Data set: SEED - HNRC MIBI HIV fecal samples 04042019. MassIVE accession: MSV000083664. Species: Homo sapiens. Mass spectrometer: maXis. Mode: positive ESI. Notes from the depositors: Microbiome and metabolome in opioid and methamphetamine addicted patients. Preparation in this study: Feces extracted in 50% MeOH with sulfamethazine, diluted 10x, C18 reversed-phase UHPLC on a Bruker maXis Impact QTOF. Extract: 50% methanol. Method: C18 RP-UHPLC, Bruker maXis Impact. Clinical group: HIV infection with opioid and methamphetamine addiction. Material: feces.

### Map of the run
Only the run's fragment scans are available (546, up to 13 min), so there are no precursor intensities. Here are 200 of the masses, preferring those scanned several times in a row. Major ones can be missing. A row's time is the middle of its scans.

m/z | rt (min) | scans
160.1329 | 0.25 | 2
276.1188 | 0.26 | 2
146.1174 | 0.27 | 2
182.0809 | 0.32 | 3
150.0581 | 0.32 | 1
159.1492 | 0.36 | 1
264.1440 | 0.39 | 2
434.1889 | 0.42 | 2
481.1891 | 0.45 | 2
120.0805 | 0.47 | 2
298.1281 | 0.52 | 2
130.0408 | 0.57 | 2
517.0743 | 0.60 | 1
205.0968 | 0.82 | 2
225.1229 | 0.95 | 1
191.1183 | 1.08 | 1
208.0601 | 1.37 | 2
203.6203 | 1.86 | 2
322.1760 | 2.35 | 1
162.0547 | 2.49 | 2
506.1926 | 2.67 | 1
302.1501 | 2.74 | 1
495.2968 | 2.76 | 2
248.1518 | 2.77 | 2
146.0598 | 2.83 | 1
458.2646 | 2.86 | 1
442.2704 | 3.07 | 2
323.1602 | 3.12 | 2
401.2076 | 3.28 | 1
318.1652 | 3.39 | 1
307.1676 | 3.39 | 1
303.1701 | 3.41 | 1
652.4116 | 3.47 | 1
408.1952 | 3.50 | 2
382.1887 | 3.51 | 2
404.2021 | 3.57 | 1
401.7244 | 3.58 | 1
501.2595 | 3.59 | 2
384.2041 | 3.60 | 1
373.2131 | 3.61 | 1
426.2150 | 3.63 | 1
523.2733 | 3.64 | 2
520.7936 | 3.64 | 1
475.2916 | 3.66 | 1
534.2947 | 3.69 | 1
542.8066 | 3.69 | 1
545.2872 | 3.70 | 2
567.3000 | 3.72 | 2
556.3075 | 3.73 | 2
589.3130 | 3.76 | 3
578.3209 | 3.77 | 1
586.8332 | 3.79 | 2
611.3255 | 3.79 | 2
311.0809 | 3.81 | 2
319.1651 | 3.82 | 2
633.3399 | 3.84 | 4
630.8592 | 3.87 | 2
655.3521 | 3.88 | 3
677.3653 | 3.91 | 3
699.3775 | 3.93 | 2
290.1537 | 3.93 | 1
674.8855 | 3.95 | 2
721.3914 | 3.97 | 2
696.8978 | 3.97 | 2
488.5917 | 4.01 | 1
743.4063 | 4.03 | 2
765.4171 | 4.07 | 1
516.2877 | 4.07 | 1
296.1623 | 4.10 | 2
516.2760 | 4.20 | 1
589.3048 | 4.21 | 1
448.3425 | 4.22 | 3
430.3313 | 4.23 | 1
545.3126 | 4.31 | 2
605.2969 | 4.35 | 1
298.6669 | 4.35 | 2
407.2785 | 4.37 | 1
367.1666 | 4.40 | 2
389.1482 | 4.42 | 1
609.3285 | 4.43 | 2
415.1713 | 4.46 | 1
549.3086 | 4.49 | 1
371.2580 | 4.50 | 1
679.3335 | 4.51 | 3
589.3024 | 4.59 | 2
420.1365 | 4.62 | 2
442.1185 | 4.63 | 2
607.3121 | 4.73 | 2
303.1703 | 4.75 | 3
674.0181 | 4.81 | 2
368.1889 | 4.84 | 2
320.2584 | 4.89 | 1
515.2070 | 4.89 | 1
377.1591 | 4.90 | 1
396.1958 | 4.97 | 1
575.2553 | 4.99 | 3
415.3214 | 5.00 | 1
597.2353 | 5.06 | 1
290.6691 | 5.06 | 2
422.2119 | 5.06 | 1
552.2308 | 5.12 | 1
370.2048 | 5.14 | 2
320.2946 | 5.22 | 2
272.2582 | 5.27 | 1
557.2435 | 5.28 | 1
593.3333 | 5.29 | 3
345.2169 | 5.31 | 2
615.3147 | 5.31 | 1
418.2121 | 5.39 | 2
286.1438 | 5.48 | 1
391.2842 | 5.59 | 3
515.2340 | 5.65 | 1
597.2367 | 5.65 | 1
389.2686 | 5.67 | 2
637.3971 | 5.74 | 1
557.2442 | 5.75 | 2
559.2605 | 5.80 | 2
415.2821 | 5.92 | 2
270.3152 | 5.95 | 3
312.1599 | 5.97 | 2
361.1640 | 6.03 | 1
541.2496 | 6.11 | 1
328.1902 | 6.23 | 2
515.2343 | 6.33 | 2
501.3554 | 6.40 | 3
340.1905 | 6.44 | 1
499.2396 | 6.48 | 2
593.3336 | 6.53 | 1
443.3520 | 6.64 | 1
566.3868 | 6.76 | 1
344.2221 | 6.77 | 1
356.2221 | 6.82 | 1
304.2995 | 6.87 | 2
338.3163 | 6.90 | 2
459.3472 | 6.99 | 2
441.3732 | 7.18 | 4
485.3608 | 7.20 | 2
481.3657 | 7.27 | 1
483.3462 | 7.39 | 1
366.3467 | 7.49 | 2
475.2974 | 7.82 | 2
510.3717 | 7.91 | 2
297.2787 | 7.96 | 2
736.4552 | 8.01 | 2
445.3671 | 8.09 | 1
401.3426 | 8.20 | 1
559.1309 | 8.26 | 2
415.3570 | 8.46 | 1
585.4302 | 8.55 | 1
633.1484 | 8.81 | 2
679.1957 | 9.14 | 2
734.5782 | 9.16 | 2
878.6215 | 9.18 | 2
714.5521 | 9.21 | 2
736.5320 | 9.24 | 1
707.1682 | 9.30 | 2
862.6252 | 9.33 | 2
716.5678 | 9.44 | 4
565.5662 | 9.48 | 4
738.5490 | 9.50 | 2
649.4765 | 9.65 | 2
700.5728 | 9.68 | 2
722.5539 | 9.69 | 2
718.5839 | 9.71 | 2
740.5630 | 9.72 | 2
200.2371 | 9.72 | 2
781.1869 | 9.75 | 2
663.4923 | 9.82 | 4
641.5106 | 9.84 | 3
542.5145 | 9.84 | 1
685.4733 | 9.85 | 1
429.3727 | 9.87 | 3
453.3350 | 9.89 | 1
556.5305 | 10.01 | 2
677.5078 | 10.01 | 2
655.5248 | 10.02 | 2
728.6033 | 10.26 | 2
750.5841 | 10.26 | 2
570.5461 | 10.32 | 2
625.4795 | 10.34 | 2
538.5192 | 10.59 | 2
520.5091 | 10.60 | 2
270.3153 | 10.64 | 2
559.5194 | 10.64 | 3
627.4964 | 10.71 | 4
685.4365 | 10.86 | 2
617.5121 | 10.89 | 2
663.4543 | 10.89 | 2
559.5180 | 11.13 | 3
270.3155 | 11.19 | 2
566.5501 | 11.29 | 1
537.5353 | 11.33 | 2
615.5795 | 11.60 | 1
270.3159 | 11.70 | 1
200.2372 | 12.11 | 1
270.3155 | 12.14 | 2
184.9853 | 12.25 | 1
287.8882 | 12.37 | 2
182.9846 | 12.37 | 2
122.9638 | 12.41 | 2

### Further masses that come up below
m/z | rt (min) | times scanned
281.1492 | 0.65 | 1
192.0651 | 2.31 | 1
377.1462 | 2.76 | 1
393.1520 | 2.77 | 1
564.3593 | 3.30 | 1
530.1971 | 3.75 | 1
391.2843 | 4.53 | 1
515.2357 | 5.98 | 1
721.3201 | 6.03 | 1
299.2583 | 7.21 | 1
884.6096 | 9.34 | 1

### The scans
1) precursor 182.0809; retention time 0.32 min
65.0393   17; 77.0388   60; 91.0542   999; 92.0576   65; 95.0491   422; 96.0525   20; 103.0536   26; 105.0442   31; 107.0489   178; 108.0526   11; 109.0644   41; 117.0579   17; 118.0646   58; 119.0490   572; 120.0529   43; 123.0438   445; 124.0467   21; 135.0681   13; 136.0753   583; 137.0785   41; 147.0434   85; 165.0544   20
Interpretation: Level 2: Tyrosine | C9H11NO3 | [M+H]+ | c1cc(CC(N)C(=O)O)ccc1O

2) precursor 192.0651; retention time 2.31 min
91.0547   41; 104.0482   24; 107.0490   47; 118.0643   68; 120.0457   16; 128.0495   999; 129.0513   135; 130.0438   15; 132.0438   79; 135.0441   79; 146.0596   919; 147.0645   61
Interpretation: Neutral formula C10H9NO3 ([M+H]+); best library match (2-oxo-2,3-dihydro-1H-indol-3-yl)acetic acid, SMILES C1(O)=Nc2ccccc2C1CC(=O)O. Isomers are not excluded.

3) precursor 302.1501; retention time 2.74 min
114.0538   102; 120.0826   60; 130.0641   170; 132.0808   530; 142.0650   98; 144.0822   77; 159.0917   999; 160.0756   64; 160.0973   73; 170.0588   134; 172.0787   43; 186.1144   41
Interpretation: Likely trp-pro, NC(Cc1c[nH]c2ccccc12)C(=O)N1CCCC1C(=O)O or a close isomer (C16H19N3O3, [M+H]+). (p = 0.83)

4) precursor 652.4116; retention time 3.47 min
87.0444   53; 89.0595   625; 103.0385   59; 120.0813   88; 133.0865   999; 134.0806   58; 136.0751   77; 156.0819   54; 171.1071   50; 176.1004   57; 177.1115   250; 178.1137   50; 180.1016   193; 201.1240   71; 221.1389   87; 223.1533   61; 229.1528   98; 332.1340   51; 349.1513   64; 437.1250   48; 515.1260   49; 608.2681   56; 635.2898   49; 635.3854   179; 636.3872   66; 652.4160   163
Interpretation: Mass differences fit NH3 to 635.3854. Tentatively HO-PEG14-OH, OCCOCCOCCOCCOCCOCCOCCOCCOCCOCCOCCOCCOCCOCCO (C28H58O15, [M+NH4]+). (p = 0.65).
Chance of each structure for C28H58O15 [M+NH4]+: 0.65 HO-PEG14-OH, OCCOCCOCCOCCOCCOCCOCCOCCOCCOCCOCCOCCOCCOCCO | 0.35 none of these

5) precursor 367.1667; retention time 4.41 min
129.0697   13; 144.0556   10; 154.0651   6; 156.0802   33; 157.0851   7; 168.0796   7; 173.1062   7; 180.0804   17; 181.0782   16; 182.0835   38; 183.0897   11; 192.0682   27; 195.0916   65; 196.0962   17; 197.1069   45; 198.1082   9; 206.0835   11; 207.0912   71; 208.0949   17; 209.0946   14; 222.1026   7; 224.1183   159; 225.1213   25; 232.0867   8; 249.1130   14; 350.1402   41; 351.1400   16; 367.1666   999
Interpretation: [M+H]+ of C22H18N6. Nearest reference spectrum Rilpivirine, Cc1cc(C=CC#N)cc(C)c1Nc1ccnc(Nc2ccc(C#N)cc2)n1; the fit is partial, so an isomer is as likely.

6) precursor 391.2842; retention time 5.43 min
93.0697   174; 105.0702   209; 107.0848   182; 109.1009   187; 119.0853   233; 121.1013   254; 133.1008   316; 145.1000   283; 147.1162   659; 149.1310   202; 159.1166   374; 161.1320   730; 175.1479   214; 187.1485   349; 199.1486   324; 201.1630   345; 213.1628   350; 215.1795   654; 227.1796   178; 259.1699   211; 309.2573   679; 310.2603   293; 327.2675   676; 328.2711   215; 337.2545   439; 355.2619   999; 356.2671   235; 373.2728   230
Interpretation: Level 2: 12-Ketolithocholic acid | C24H38O4 | [M+H]+ | CC(CCC(=O)O)C1CCC2C3CCC4CC(O)CCC4(C)C3CC(=O)C12C

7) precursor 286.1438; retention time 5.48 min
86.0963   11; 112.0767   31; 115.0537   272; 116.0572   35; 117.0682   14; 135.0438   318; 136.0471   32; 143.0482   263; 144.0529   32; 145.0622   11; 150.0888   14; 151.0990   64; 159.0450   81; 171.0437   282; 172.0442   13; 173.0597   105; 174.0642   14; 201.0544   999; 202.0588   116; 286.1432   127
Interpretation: Neutral formula C17H19NO3 ([M+H]+); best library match Piperine, SMILES C(C=Cc1ccc2c(c1)OCO2)=CC(=O)N1CCCCC1. Stereochemistry is not determined.

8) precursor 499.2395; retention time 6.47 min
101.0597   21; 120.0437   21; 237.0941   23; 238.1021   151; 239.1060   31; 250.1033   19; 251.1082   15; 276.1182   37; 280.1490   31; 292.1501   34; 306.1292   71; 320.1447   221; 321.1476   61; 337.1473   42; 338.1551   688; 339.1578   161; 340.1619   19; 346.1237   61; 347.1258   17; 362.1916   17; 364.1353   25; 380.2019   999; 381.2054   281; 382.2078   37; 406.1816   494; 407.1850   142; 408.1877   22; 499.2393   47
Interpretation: Likely CC(C)c1c(C(=O)Nc2ccccc2)c(-c2ccccc2)c(-c2ccc(F)cc2)n1CCCCC(=O)O (C31H31FN2O3, [M+H]+). (p = 0.74).
Chance of each structure for C31H31FN2O3 [M+H]+: 0.74 CC(C)c1c(C(=O)Nc2ccccc2)c(-c2ccccc2)c(-c2ccc(F)cc2)n1CCCCC(=O)O | 0.26 none of these

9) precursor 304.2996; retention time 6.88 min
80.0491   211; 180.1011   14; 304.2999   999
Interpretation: Likely Cetylpyridinium, CCCCCCCCCCCCCCCC[n+]1ccccc1 or a close isomer (C21H38N, [M]+). (p = 0.90) Likely class: Pyridines and derivatives.

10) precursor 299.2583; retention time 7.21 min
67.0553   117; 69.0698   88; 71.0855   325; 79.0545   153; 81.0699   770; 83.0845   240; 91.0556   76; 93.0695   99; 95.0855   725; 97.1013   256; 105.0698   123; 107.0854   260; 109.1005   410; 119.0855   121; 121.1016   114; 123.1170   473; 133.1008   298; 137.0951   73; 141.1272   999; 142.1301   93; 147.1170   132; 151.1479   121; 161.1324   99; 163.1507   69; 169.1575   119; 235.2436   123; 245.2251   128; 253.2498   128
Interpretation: Mass differences fit 3 H2O to 245.2251. Tentatively 10-Oxooctadecanoic acid, CCCCCCCCC(=O)CCCCCCCCC(=O)O (C18H34O3, [M+H]+). (p = 0.65).
Chance of each structure for C18H34O3 [M+H]+: 0.65 10-Oxooctadecanoic acid, CCCCCCCCC(=O)CCCCCCCCC(=O)O | 0.35 none of these

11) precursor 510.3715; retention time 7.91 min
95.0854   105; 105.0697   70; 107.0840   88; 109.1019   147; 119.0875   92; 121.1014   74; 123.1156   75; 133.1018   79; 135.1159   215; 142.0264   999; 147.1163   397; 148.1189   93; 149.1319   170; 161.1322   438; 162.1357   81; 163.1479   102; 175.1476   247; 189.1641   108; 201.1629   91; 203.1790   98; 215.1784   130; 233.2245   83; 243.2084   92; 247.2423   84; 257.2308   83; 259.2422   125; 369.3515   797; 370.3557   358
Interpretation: C29H52NO4P, [M+H]+: CC(CCCC(C)C)C1CCC2C3CC=C4CC(OP(=O)(O)OCCN)CCC4(C)C3CCC12C or an isomer (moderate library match).

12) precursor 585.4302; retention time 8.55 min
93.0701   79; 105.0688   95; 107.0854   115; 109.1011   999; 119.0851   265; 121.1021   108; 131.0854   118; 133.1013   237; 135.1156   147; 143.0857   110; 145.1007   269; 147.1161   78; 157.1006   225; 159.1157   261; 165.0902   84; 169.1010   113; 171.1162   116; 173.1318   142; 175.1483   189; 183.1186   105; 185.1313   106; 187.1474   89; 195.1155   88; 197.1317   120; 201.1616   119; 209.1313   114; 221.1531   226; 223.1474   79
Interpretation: Formula C40H56O3, ion [M+H]+. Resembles Antheraxanthin (CC(C=CC=C(C)C=CC1=C(C)CC(O)CC1(C)C)=CC=CC=C(C)C=CC=C(C)C=CC12OC1(C)CC(O)CC2(C)C) but not peak for peak; possibly an isomer.

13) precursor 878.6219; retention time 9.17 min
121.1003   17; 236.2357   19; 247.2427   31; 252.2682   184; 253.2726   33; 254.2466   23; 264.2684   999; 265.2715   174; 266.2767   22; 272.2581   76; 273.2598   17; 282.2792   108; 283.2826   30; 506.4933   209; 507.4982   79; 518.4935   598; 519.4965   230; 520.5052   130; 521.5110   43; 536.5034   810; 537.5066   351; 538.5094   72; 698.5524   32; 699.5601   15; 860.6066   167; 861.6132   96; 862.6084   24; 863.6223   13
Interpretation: Tentatively the lipid Hex2Cer 34:1;O3 (C46H87NO14, [M+H]+). (p = 0.89)

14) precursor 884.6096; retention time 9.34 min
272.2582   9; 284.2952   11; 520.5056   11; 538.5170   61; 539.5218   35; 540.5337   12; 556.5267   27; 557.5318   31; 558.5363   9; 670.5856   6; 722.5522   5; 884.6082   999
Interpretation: Tentatively the lipid Hex2Cer 34:1;O2 (C46H87NO13, [M+Na]+). This ion alone may not settle the call. (p = 0.51)

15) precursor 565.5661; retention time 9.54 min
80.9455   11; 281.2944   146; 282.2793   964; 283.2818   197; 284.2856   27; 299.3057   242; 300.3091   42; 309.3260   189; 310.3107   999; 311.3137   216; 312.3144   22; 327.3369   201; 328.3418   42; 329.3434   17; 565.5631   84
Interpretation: Likely N-[2-(hexadecanoylamino)ethyl]octadecanamide, CCCCCCCCCCCCCCCCCC(=O)NCCNC(=O)CCCCCCCCCCCCCCC or a close isomer (C36H72N2O2, [M+H]+). (p = 0.73)

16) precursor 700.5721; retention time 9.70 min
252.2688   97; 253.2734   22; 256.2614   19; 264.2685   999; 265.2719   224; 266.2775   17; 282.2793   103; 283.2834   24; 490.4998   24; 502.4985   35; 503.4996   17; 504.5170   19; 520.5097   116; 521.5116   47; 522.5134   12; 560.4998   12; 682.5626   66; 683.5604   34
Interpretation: The fragments point to hexosylceramide: HexCer 18:1;O2/16:0, C40H77NO8, [M+H]+. Double-bond positions are not determined.

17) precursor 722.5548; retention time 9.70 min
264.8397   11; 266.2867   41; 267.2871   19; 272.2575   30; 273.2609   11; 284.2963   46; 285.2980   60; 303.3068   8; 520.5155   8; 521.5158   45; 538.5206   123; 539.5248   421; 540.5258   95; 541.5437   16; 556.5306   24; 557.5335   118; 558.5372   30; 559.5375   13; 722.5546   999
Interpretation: Elutes with scan 16, and together they fit one molecule, C40H77NO8, as [M+H]+ there and [M+Na]+ here. Tentatively the lipid HexCer 34:1;O2 (C40H77NO8, [M+Na]+). This ion alone may not settle the call. (p = 0.58)

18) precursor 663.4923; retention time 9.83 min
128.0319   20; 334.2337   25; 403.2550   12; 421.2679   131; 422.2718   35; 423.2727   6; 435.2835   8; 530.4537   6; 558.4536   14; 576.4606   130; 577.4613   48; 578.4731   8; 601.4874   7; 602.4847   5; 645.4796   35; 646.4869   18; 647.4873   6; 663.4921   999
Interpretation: Mass differences fit H2O to 645.4796. Tentatively Topostin D (D640), CCCCCCCCCCCCCC(CC(=O)NCC(=O)NC(CO)C(=O)O)OC(=O)CCCCCCCCCCCC(C)C or a related isomer (C36H68N2O7, [M+Na]+). (p = 0.53)

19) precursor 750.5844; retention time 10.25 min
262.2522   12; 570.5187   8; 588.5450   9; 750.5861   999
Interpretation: Mass differences fit C6H12O6 to 570.5187. Tentatively the lipid HexCer 36:1;O2 (C42H81NO8, [M+Na]+). This ion alone may not settle the call. (p = 0.57)

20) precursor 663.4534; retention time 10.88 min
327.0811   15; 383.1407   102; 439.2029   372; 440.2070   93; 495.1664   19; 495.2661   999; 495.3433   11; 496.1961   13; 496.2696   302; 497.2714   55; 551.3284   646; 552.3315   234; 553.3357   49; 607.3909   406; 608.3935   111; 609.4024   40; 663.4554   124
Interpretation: Putatively Tris(2,4-di-tert-butylphenyl)phosphate (C42H63O4P, [M+H]+): CC(C)(C)c1ccc(OP(=O)(Oc2ccc(C(C)(C)C)cc2C(C)(C)C)Oc2ccc(C(C)(C)C)cc2C(C)(C)C)c(C(C)(C)C)c1

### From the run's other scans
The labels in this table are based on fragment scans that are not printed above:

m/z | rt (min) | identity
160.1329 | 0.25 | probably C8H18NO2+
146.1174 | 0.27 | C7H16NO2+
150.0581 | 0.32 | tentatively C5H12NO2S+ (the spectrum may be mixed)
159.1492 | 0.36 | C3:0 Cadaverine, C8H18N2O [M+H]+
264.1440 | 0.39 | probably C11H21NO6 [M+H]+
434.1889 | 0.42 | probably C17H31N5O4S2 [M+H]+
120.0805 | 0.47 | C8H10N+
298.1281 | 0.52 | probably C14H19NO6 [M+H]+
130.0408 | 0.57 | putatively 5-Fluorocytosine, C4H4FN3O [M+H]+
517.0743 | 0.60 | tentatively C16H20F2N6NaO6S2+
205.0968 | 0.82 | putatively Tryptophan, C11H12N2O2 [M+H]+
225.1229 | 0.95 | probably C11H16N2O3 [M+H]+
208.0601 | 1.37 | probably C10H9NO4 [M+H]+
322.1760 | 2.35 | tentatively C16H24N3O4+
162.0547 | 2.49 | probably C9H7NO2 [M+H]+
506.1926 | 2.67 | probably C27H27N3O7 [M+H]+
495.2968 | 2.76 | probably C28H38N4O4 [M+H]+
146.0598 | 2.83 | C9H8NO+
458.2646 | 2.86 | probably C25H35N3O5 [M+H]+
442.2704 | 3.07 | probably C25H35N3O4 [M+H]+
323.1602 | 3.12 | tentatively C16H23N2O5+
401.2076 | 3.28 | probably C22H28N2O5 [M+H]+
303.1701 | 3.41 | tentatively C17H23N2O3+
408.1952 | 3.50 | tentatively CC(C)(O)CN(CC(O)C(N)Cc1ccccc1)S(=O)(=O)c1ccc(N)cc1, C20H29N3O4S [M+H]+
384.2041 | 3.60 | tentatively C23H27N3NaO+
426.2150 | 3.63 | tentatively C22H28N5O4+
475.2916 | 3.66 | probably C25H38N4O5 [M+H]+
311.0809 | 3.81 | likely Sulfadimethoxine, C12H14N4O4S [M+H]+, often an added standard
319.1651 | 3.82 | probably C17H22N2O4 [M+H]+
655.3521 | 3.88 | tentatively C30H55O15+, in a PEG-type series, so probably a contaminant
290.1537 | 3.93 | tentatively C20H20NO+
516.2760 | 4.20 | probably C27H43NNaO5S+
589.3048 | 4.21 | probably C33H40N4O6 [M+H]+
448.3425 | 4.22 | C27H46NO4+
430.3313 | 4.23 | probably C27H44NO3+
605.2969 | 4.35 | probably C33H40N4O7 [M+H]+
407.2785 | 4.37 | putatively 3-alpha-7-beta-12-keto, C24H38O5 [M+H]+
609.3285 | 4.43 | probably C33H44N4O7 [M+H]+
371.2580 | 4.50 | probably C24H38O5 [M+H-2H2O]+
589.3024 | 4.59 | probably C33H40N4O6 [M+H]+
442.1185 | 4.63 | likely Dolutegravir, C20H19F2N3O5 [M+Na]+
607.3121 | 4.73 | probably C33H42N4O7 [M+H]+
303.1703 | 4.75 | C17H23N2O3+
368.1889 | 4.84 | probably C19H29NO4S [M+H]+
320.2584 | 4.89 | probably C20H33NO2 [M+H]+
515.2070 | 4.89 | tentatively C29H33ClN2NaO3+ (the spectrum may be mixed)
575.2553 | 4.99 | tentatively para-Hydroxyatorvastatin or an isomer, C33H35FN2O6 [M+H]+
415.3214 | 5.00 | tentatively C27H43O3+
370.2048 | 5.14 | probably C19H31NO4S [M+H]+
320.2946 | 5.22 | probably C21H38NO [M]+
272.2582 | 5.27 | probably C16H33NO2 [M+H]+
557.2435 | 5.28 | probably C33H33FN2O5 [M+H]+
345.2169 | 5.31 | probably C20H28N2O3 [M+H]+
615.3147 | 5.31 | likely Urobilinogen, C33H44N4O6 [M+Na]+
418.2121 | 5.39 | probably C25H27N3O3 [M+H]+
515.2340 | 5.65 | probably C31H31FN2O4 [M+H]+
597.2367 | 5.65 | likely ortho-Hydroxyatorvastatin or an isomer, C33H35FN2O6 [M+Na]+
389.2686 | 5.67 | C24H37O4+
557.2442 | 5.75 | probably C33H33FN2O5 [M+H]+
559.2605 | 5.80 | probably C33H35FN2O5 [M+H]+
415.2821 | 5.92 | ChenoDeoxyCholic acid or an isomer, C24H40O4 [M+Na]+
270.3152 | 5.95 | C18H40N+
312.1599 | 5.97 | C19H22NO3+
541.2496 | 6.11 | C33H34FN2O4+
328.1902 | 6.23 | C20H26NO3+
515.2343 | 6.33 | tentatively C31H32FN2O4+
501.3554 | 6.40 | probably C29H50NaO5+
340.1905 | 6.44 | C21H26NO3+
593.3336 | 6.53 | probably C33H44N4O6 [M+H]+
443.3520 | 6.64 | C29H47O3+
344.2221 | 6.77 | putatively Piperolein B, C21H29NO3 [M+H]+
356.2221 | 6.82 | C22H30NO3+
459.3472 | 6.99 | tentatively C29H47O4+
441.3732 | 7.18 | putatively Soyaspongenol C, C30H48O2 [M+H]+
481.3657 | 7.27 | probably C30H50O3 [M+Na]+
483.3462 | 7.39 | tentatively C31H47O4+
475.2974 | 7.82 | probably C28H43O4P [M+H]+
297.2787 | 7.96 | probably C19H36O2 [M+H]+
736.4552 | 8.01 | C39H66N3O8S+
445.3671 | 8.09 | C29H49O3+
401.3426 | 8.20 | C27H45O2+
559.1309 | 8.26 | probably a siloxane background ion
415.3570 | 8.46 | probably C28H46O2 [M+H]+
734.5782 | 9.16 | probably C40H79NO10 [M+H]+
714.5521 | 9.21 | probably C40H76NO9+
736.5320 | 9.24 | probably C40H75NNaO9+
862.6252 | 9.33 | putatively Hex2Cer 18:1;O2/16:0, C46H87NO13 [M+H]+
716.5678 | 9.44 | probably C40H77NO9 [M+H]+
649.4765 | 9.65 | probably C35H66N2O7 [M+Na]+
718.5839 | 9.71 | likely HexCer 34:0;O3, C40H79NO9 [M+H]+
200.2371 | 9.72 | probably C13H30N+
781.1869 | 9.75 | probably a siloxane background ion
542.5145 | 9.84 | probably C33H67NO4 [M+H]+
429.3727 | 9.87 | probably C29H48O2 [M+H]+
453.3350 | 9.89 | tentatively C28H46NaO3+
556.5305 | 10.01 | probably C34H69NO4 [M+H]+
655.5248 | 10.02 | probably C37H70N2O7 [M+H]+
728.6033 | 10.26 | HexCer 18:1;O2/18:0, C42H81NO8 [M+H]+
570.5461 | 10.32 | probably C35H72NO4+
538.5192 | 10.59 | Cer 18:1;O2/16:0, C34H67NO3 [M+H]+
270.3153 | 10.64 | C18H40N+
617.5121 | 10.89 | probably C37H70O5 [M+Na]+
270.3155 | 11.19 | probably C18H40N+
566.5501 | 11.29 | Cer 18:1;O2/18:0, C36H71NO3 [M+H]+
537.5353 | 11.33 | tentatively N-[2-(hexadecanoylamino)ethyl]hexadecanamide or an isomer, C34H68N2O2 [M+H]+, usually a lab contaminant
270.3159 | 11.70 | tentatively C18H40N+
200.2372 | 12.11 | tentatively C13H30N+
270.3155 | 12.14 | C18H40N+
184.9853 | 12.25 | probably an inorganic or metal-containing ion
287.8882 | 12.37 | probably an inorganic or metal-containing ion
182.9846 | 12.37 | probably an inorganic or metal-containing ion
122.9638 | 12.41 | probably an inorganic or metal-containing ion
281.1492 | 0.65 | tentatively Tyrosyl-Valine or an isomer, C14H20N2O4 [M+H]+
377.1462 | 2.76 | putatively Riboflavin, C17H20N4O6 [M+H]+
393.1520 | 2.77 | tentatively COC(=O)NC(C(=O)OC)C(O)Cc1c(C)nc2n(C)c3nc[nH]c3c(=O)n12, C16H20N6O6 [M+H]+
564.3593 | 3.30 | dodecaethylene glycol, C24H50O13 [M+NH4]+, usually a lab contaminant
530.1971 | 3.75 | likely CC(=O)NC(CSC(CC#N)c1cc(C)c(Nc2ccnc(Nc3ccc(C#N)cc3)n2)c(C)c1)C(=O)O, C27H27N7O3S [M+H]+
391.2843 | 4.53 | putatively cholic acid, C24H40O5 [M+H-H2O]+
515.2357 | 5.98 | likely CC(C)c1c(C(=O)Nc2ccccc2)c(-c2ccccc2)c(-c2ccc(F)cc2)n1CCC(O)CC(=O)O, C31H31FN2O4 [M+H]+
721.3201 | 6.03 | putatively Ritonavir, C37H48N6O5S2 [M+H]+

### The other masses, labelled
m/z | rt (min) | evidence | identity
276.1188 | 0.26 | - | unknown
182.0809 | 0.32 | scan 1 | putatively Tyrosine, C9H11NO3 [M+H]+
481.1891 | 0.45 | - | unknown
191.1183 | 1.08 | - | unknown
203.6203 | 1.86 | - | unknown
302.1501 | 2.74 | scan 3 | likely trp-pro or an isomer, C16H19N3O3 [M+H]+
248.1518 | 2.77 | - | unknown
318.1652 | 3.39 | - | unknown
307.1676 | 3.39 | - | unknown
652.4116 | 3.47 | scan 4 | tentatively HO-PEG14-OH, C28H58O15 [M+NH4]+, usually a lab contaminant
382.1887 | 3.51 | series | likely an ethoxylated polymer, one of a series with steps of C2H4O
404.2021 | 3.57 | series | likely an ethoxylated polymer, one of a series with steps of C2H4O
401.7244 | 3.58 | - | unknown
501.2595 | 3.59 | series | likely an ethoxylated polymer, one of a series with steps of C2H4O
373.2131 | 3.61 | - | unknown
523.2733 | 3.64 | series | likely an ethoxylated polymer, one of a series with steps of C2H4O
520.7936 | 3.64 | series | likely an ethoxylated polymer, one of a series with steps of C2H4O
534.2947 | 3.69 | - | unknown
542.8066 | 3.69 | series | likely an ethoxylated polymer, one of a series with steps of C2H4O
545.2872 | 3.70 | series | likely an ethoxylated polymer, one of a series with steps of C2H4O
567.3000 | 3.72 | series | likely an ethoxylated polymer, one of a series with steps of C2H4O
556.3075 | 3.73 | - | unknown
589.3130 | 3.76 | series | likely an ethoxylated polymer, one of a series with steps of C2H4O
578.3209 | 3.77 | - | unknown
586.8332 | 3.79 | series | likely an ethoxylated polymer, one of a series with steps of C2H4O
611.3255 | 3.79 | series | likely an ethoxylated polymer, one of a series with steps of C2H4O
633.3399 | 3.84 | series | likely an ethoxylated polymer, one of a series with steps of C2H4O
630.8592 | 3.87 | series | likely an ethoxylated polymer, one of a series with steps of C2H4O
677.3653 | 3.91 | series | likely an ethoxylated polymer, one of a series with steps of C2H4O
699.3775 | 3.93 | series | likely an ethoxylated polymer, one of a series with steps of C2H4O
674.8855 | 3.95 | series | likely an ethoxylated polymer, one of a series with steps of C2H4O
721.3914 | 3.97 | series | likely an ethoxylated polymer, one of a series with steps of C2H4O
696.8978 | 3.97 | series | likely an ethoxylated polymer, one of a series with steps of C2H4O
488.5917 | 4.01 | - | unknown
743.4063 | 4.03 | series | likely an ethoxylated polymer, one of a series with steps of C2H4O
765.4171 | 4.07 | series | likely an ethoxylated polymer, one of a series with steps of C2H4O
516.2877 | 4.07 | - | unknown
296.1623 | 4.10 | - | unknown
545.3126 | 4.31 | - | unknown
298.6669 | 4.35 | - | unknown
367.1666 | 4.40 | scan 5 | tentatively Rilpivirine or an isomer, C22H18N6 [M+H]+
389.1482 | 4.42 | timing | probably [M+Na]+ of the molecule that gives 367.1666 (tentatively Rilpivirine or an isomer)
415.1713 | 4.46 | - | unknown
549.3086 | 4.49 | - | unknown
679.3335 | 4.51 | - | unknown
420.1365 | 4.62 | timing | probably [M+H]+ of the molecule that gives 442.1185 (likely Dolutegravir)
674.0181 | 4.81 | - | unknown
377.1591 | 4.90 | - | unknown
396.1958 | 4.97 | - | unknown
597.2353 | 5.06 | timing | probably [M+Na]+ of the molecule that gives 575.2553 (tentatively para-Hydroxyatorvastatin or an isomer)
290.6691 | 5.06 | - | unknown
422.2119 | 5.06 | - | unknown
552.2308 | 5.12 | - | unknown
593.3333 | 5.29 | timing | probably [M+H]+ of the molecule that gives 615.3147 (likely Urobilinogen)
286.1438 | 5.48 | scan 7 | putatively Piperine, C17H19NO3 [M+H]+
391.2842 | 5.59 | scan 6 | putatively 12-Ketolithocholic acid, C24H38O4 [M+H]+
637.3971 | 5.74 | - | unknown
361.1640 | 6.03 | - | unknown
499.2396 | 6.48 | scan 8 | likely CC(C)c1c(C(=O)Nc2ccccc2)c(-c2ccccc2)c(-c2ccc(F)cc2)n1CCCCC(=O)O, C31H31FN2O3 [M+H]+
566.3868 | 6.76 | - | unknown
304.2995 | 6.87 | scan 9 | likely Cetylpyridinium or an isomer, C21H38N [M]+, usually a lab contaminant
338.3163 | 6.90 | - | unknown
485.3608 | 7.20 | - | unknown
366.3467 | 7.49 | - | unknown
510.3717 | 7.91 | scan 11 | tentatively CC(C)CCCC(C)C1CCC2C3CC=C4CC(OP(=O)(O)OCCN)CCC4(C)C3CCC12C or an isomer, C29H52NO4P [M+H]+
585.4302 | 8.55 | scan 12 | tentatively Antheraxanthin or an isomer, C40H56O3 [M+H]+
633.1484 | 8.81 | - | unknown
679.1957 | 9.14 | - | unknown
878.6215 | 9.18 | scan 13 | tentatively Hex2Cer 34:1;O3, C46H87NO14 [M+H]+
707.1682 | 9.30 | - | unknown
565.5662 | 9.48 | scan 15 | likely N-[2-(hexadecanoylamino)ethyl]octadecanamide or an isomer, C36H72N2O2 [M+H]+, usually a lab contaminant
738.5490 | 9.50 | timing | probably [M+Na]+ of the molecule that gives 716.5678 (C40H77NO9)
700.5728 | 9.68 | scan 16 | HexCer 18:1;O2/16:0, C40H77NO8 [M+H]+
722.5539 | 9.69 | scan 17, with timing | probably [M+Na]+ of the molecule that gives 700.5728 (HexCer 18:1;O2/16:0)
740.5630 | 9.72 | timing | probably [M+Na]+ of the molecule that gives 718.5839 (likely HexCer 34:0;O3)
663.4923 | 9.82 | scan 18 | tentatively Topostin D (D640) or an isomer, C36H68N2O7 [M+Na]+
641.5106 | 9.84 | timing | probably [M+H]+ of the molecule that gives 663.4923 (tentatively Topostin D (D640) or an isomer)
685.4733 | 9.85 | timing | probably [M+2Na-H]+ of the molecule that gives 663.4923 (tentatively Topostin D (D640) or an isomer)
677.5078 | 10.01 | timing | probably [M+Na]+ of the molecule that gives 655.5248 (C37H70N2O7)
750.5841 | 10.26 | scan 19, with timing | probably [M+Na]+ of the molecule that gives 728.6033 (HexCer 18:1;O2/18:0)
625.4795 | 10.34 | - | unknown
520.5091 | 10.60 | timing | probably [M+H-H2O]+ of the molecule that gives 538.5192 (Cer 18:1;O2/16:0)
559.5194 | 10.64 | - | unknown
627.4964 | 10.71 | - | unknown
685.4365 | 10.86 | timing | probably [M+Na]+ of the molecule that gives 663.4543 (putatively Tris(2,4-di-tert-butylphenyl)phosphate), usually a lab contaminant
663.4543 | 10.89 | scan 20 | putatively Tris(2,4-di-tert-butylphenyl)phosphate, C42H63O4P [M+H]+, usually a lab contaminant
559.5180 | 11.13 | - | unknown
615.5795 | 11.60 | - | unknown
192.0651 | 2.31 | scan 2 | putatively (2-oxo-2,3-dihydro-1H-indol-3-yl)acetic acid, C10H9NO3 [M+H]+
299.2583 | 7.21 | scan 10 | tentatively 10-Oxooctadecanoic acid, C18H34O3 [M+H]+
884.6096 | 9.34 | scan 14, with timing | probably [M+Na]+ of the molecule that gives 862.6252 (putatively Hex2Cer 18:1;O2/16:0)

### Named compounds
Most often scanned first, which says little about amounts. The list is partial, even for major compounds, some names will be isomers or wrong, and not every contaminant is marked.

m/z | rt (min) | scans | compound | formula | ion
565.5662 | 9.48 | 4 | likely N-[2-(hexadecanoylamino)ethyl]octadecanamide or an isomer, usually a lab contaminant | C36H72N2O2 | [M+H]+
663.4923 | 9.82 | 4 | tentatively Topostin D (D640) or an isomer | C36H68N2O7 | [M+Na]+
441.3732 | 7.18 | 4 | putatively Soyaspongenol C | C30H48O2 | [M+H]+
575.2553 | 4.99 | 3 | tentatively para-Hydroxyatorvastatin or an isomer | C33H35FN2O6 | [M+H]+
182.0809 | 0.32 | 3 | putatively Tyrosine | C9H11NO3 | [M+H]+
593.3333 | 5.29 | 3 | likely Urobilinogen | C33H44N4O6 | probably [M+H]+
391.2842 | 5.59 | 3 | putatively 12-Ketolithocholic acid | C24H38O4 | [M+H]+
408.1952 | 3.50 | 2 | tentatively CC(C)(O)CN(CC(O)C(N)Cc1ccccc1)S(=O)(=O)c1ccc(N)cc1 | C20H29N3O4S | [M+H]+
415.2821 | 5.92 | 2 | ChenoDeoxyCholic acid or an isomer | C24H40O4 | [M+Na]+
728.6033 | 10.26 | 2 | HexCer 18:1;O2/18:0 | C42H81NO8 | [M+H]+
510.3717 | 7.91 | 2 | tentatively CC(C)CCCC(C)C1CCC2C3CC=C4CC(OP(=O)(O)OCCN)CCC4(C)C3CCC12C or an isomer | C29H52NO4P | [M+H]+
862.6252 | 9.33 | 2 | putatively Hex2Cer 18:1;O2/16:0 | C46H87NO13 | [M+H]+
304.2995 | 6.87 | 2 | likely Cetylpyridinium or an isomer, usually a lab contaminant | C21H38N | [M]+
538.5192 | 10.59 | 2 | Cer 18:1;O2/16:0 | C34H67NO3 | [M+H]+
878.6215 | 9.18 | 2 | tentatively Hex2Cer 34:1;O3 | C46H87NO14 | [M+H]+
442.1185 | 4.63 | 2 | likely Dolutegravir | C20H19F2N3O5 | [M+Na]+
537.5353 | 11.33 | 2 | tentatively N-[2-(hexadecanoylamino)ethyl]hexadecanamide or an isomer, usually a lab contaminant | C34H68N2O2 | [M+H]+
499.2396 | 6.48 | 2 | likely CC(C)c1c(C(=O)Nc2ccccc2)c(-c2ccccc2)c(-c2ccc(F)cc2)n1CCCCC(=O)O | C31H31FN2O3 | [M+H]+
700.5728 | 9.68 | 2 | HexCer 18:1;O2/16:0 | C40H77NO8 | [M+H]+
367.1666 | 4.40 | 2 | tentatively Rilpivirine or an isomer | C22H18N6 | [M+H]+
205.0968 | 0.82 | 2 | putatively Tryptophan | C11H12N2O2 | [M+H]+
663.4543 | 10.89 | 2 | putatively Tris(2,4-di-tert-butylphenyl)phosphate, usually a lab contaminant | C42H63O4P | [M+H]+
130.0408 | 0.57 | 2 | putatively 5-Fluorocytosine | C4H4FN3O | [M+H]+
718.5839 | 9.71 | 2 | likely HexCer 34:0;O3 | C40H79NO9 | [M+H]+
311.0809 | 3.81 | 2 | likely Sulfadimethoxine, often an added standard | C12H14N4O4S | [M+H]+
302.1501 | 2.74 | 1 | likely trp-pro or an isomer | C16H19N3O3 | [M+H]+
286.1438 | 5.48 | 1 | putatively Piperine | C17H19NO3 | [M+H]+
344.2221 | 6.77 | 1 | putatively Piperolein B | C21H29NO3 | [M+H]+
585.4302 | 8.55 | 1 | tentatively Antheraxanthin or an isomer | C40H56O3 | [M+H]+
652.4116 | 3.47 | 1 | tentatively HO-PEG14-OH, usually a lab contaminant | C28H58O15 | [M+NH4]+
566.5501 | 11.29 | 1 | Cer 18:1;O2/18:0 | C36H71NO3 | [M+H]+
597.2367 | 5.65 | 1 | likely ortho-Hydroxyatorvastatin or an isomer | C33H35FN2O6 | [M+Na]+
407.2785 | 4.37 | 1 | putatively 3-alpha-7-beta-12-keto | C24H38O5 | [M+H]+
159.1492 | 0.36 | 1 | C3:0 Cadaverine | C8H18N2O | [M+H]+
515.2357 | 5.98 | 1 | likely CC(C)c1c(C(=O)Nc2ccccc2)c(-c2ccccc2)c(-c2ccc(F)cc2)n1CCC(O)CC(=O)O | C31H31FN2O4 | [M+H]+
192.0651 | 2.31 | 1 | putatively (2-oxo-2,3-dihydro-1H-indol-3-yl)acetic acid | C10H9NO3 | [M+H]+
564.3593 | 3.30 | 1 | dodecaethylene glycol, usually a lab contaminant | C24H50O13 | [M+NH4]+
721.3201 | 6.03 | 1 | putatively Ritonavir | C37H48N6O5S2 | [M+H]+
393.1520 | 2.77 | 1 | tentatively COC(=O)NC(C(=O)OC)C(O)Cc1c(C)nc2n(C)c3nc[nH]c3c(=O)n12 | C16H20N6O6 | [M+H]+
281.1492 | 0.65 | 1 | tentatively Tyrosyl-Valine or an isomer | C14H20N2O4 | [M+H]+
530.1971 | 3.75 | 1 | likely CC(=O)NC(CSC(CC#N)c1cc(C)c(Nc2ccnc(Nc3ccc(C#N)cc3)n2)c(C)c1)C(=O)O | C27H27N7O3S | [M+H]+
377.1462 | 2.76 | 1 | putatively Riboflavin | C17H20N4O6 | [M+H]+
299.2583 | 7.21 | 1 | tentatively 10-Oxooctadecanoic acid | C18H34O3 | [M+H]+
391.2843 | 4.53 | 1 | putatively cholic acid | C24H40O5 | [M+H-H2O]+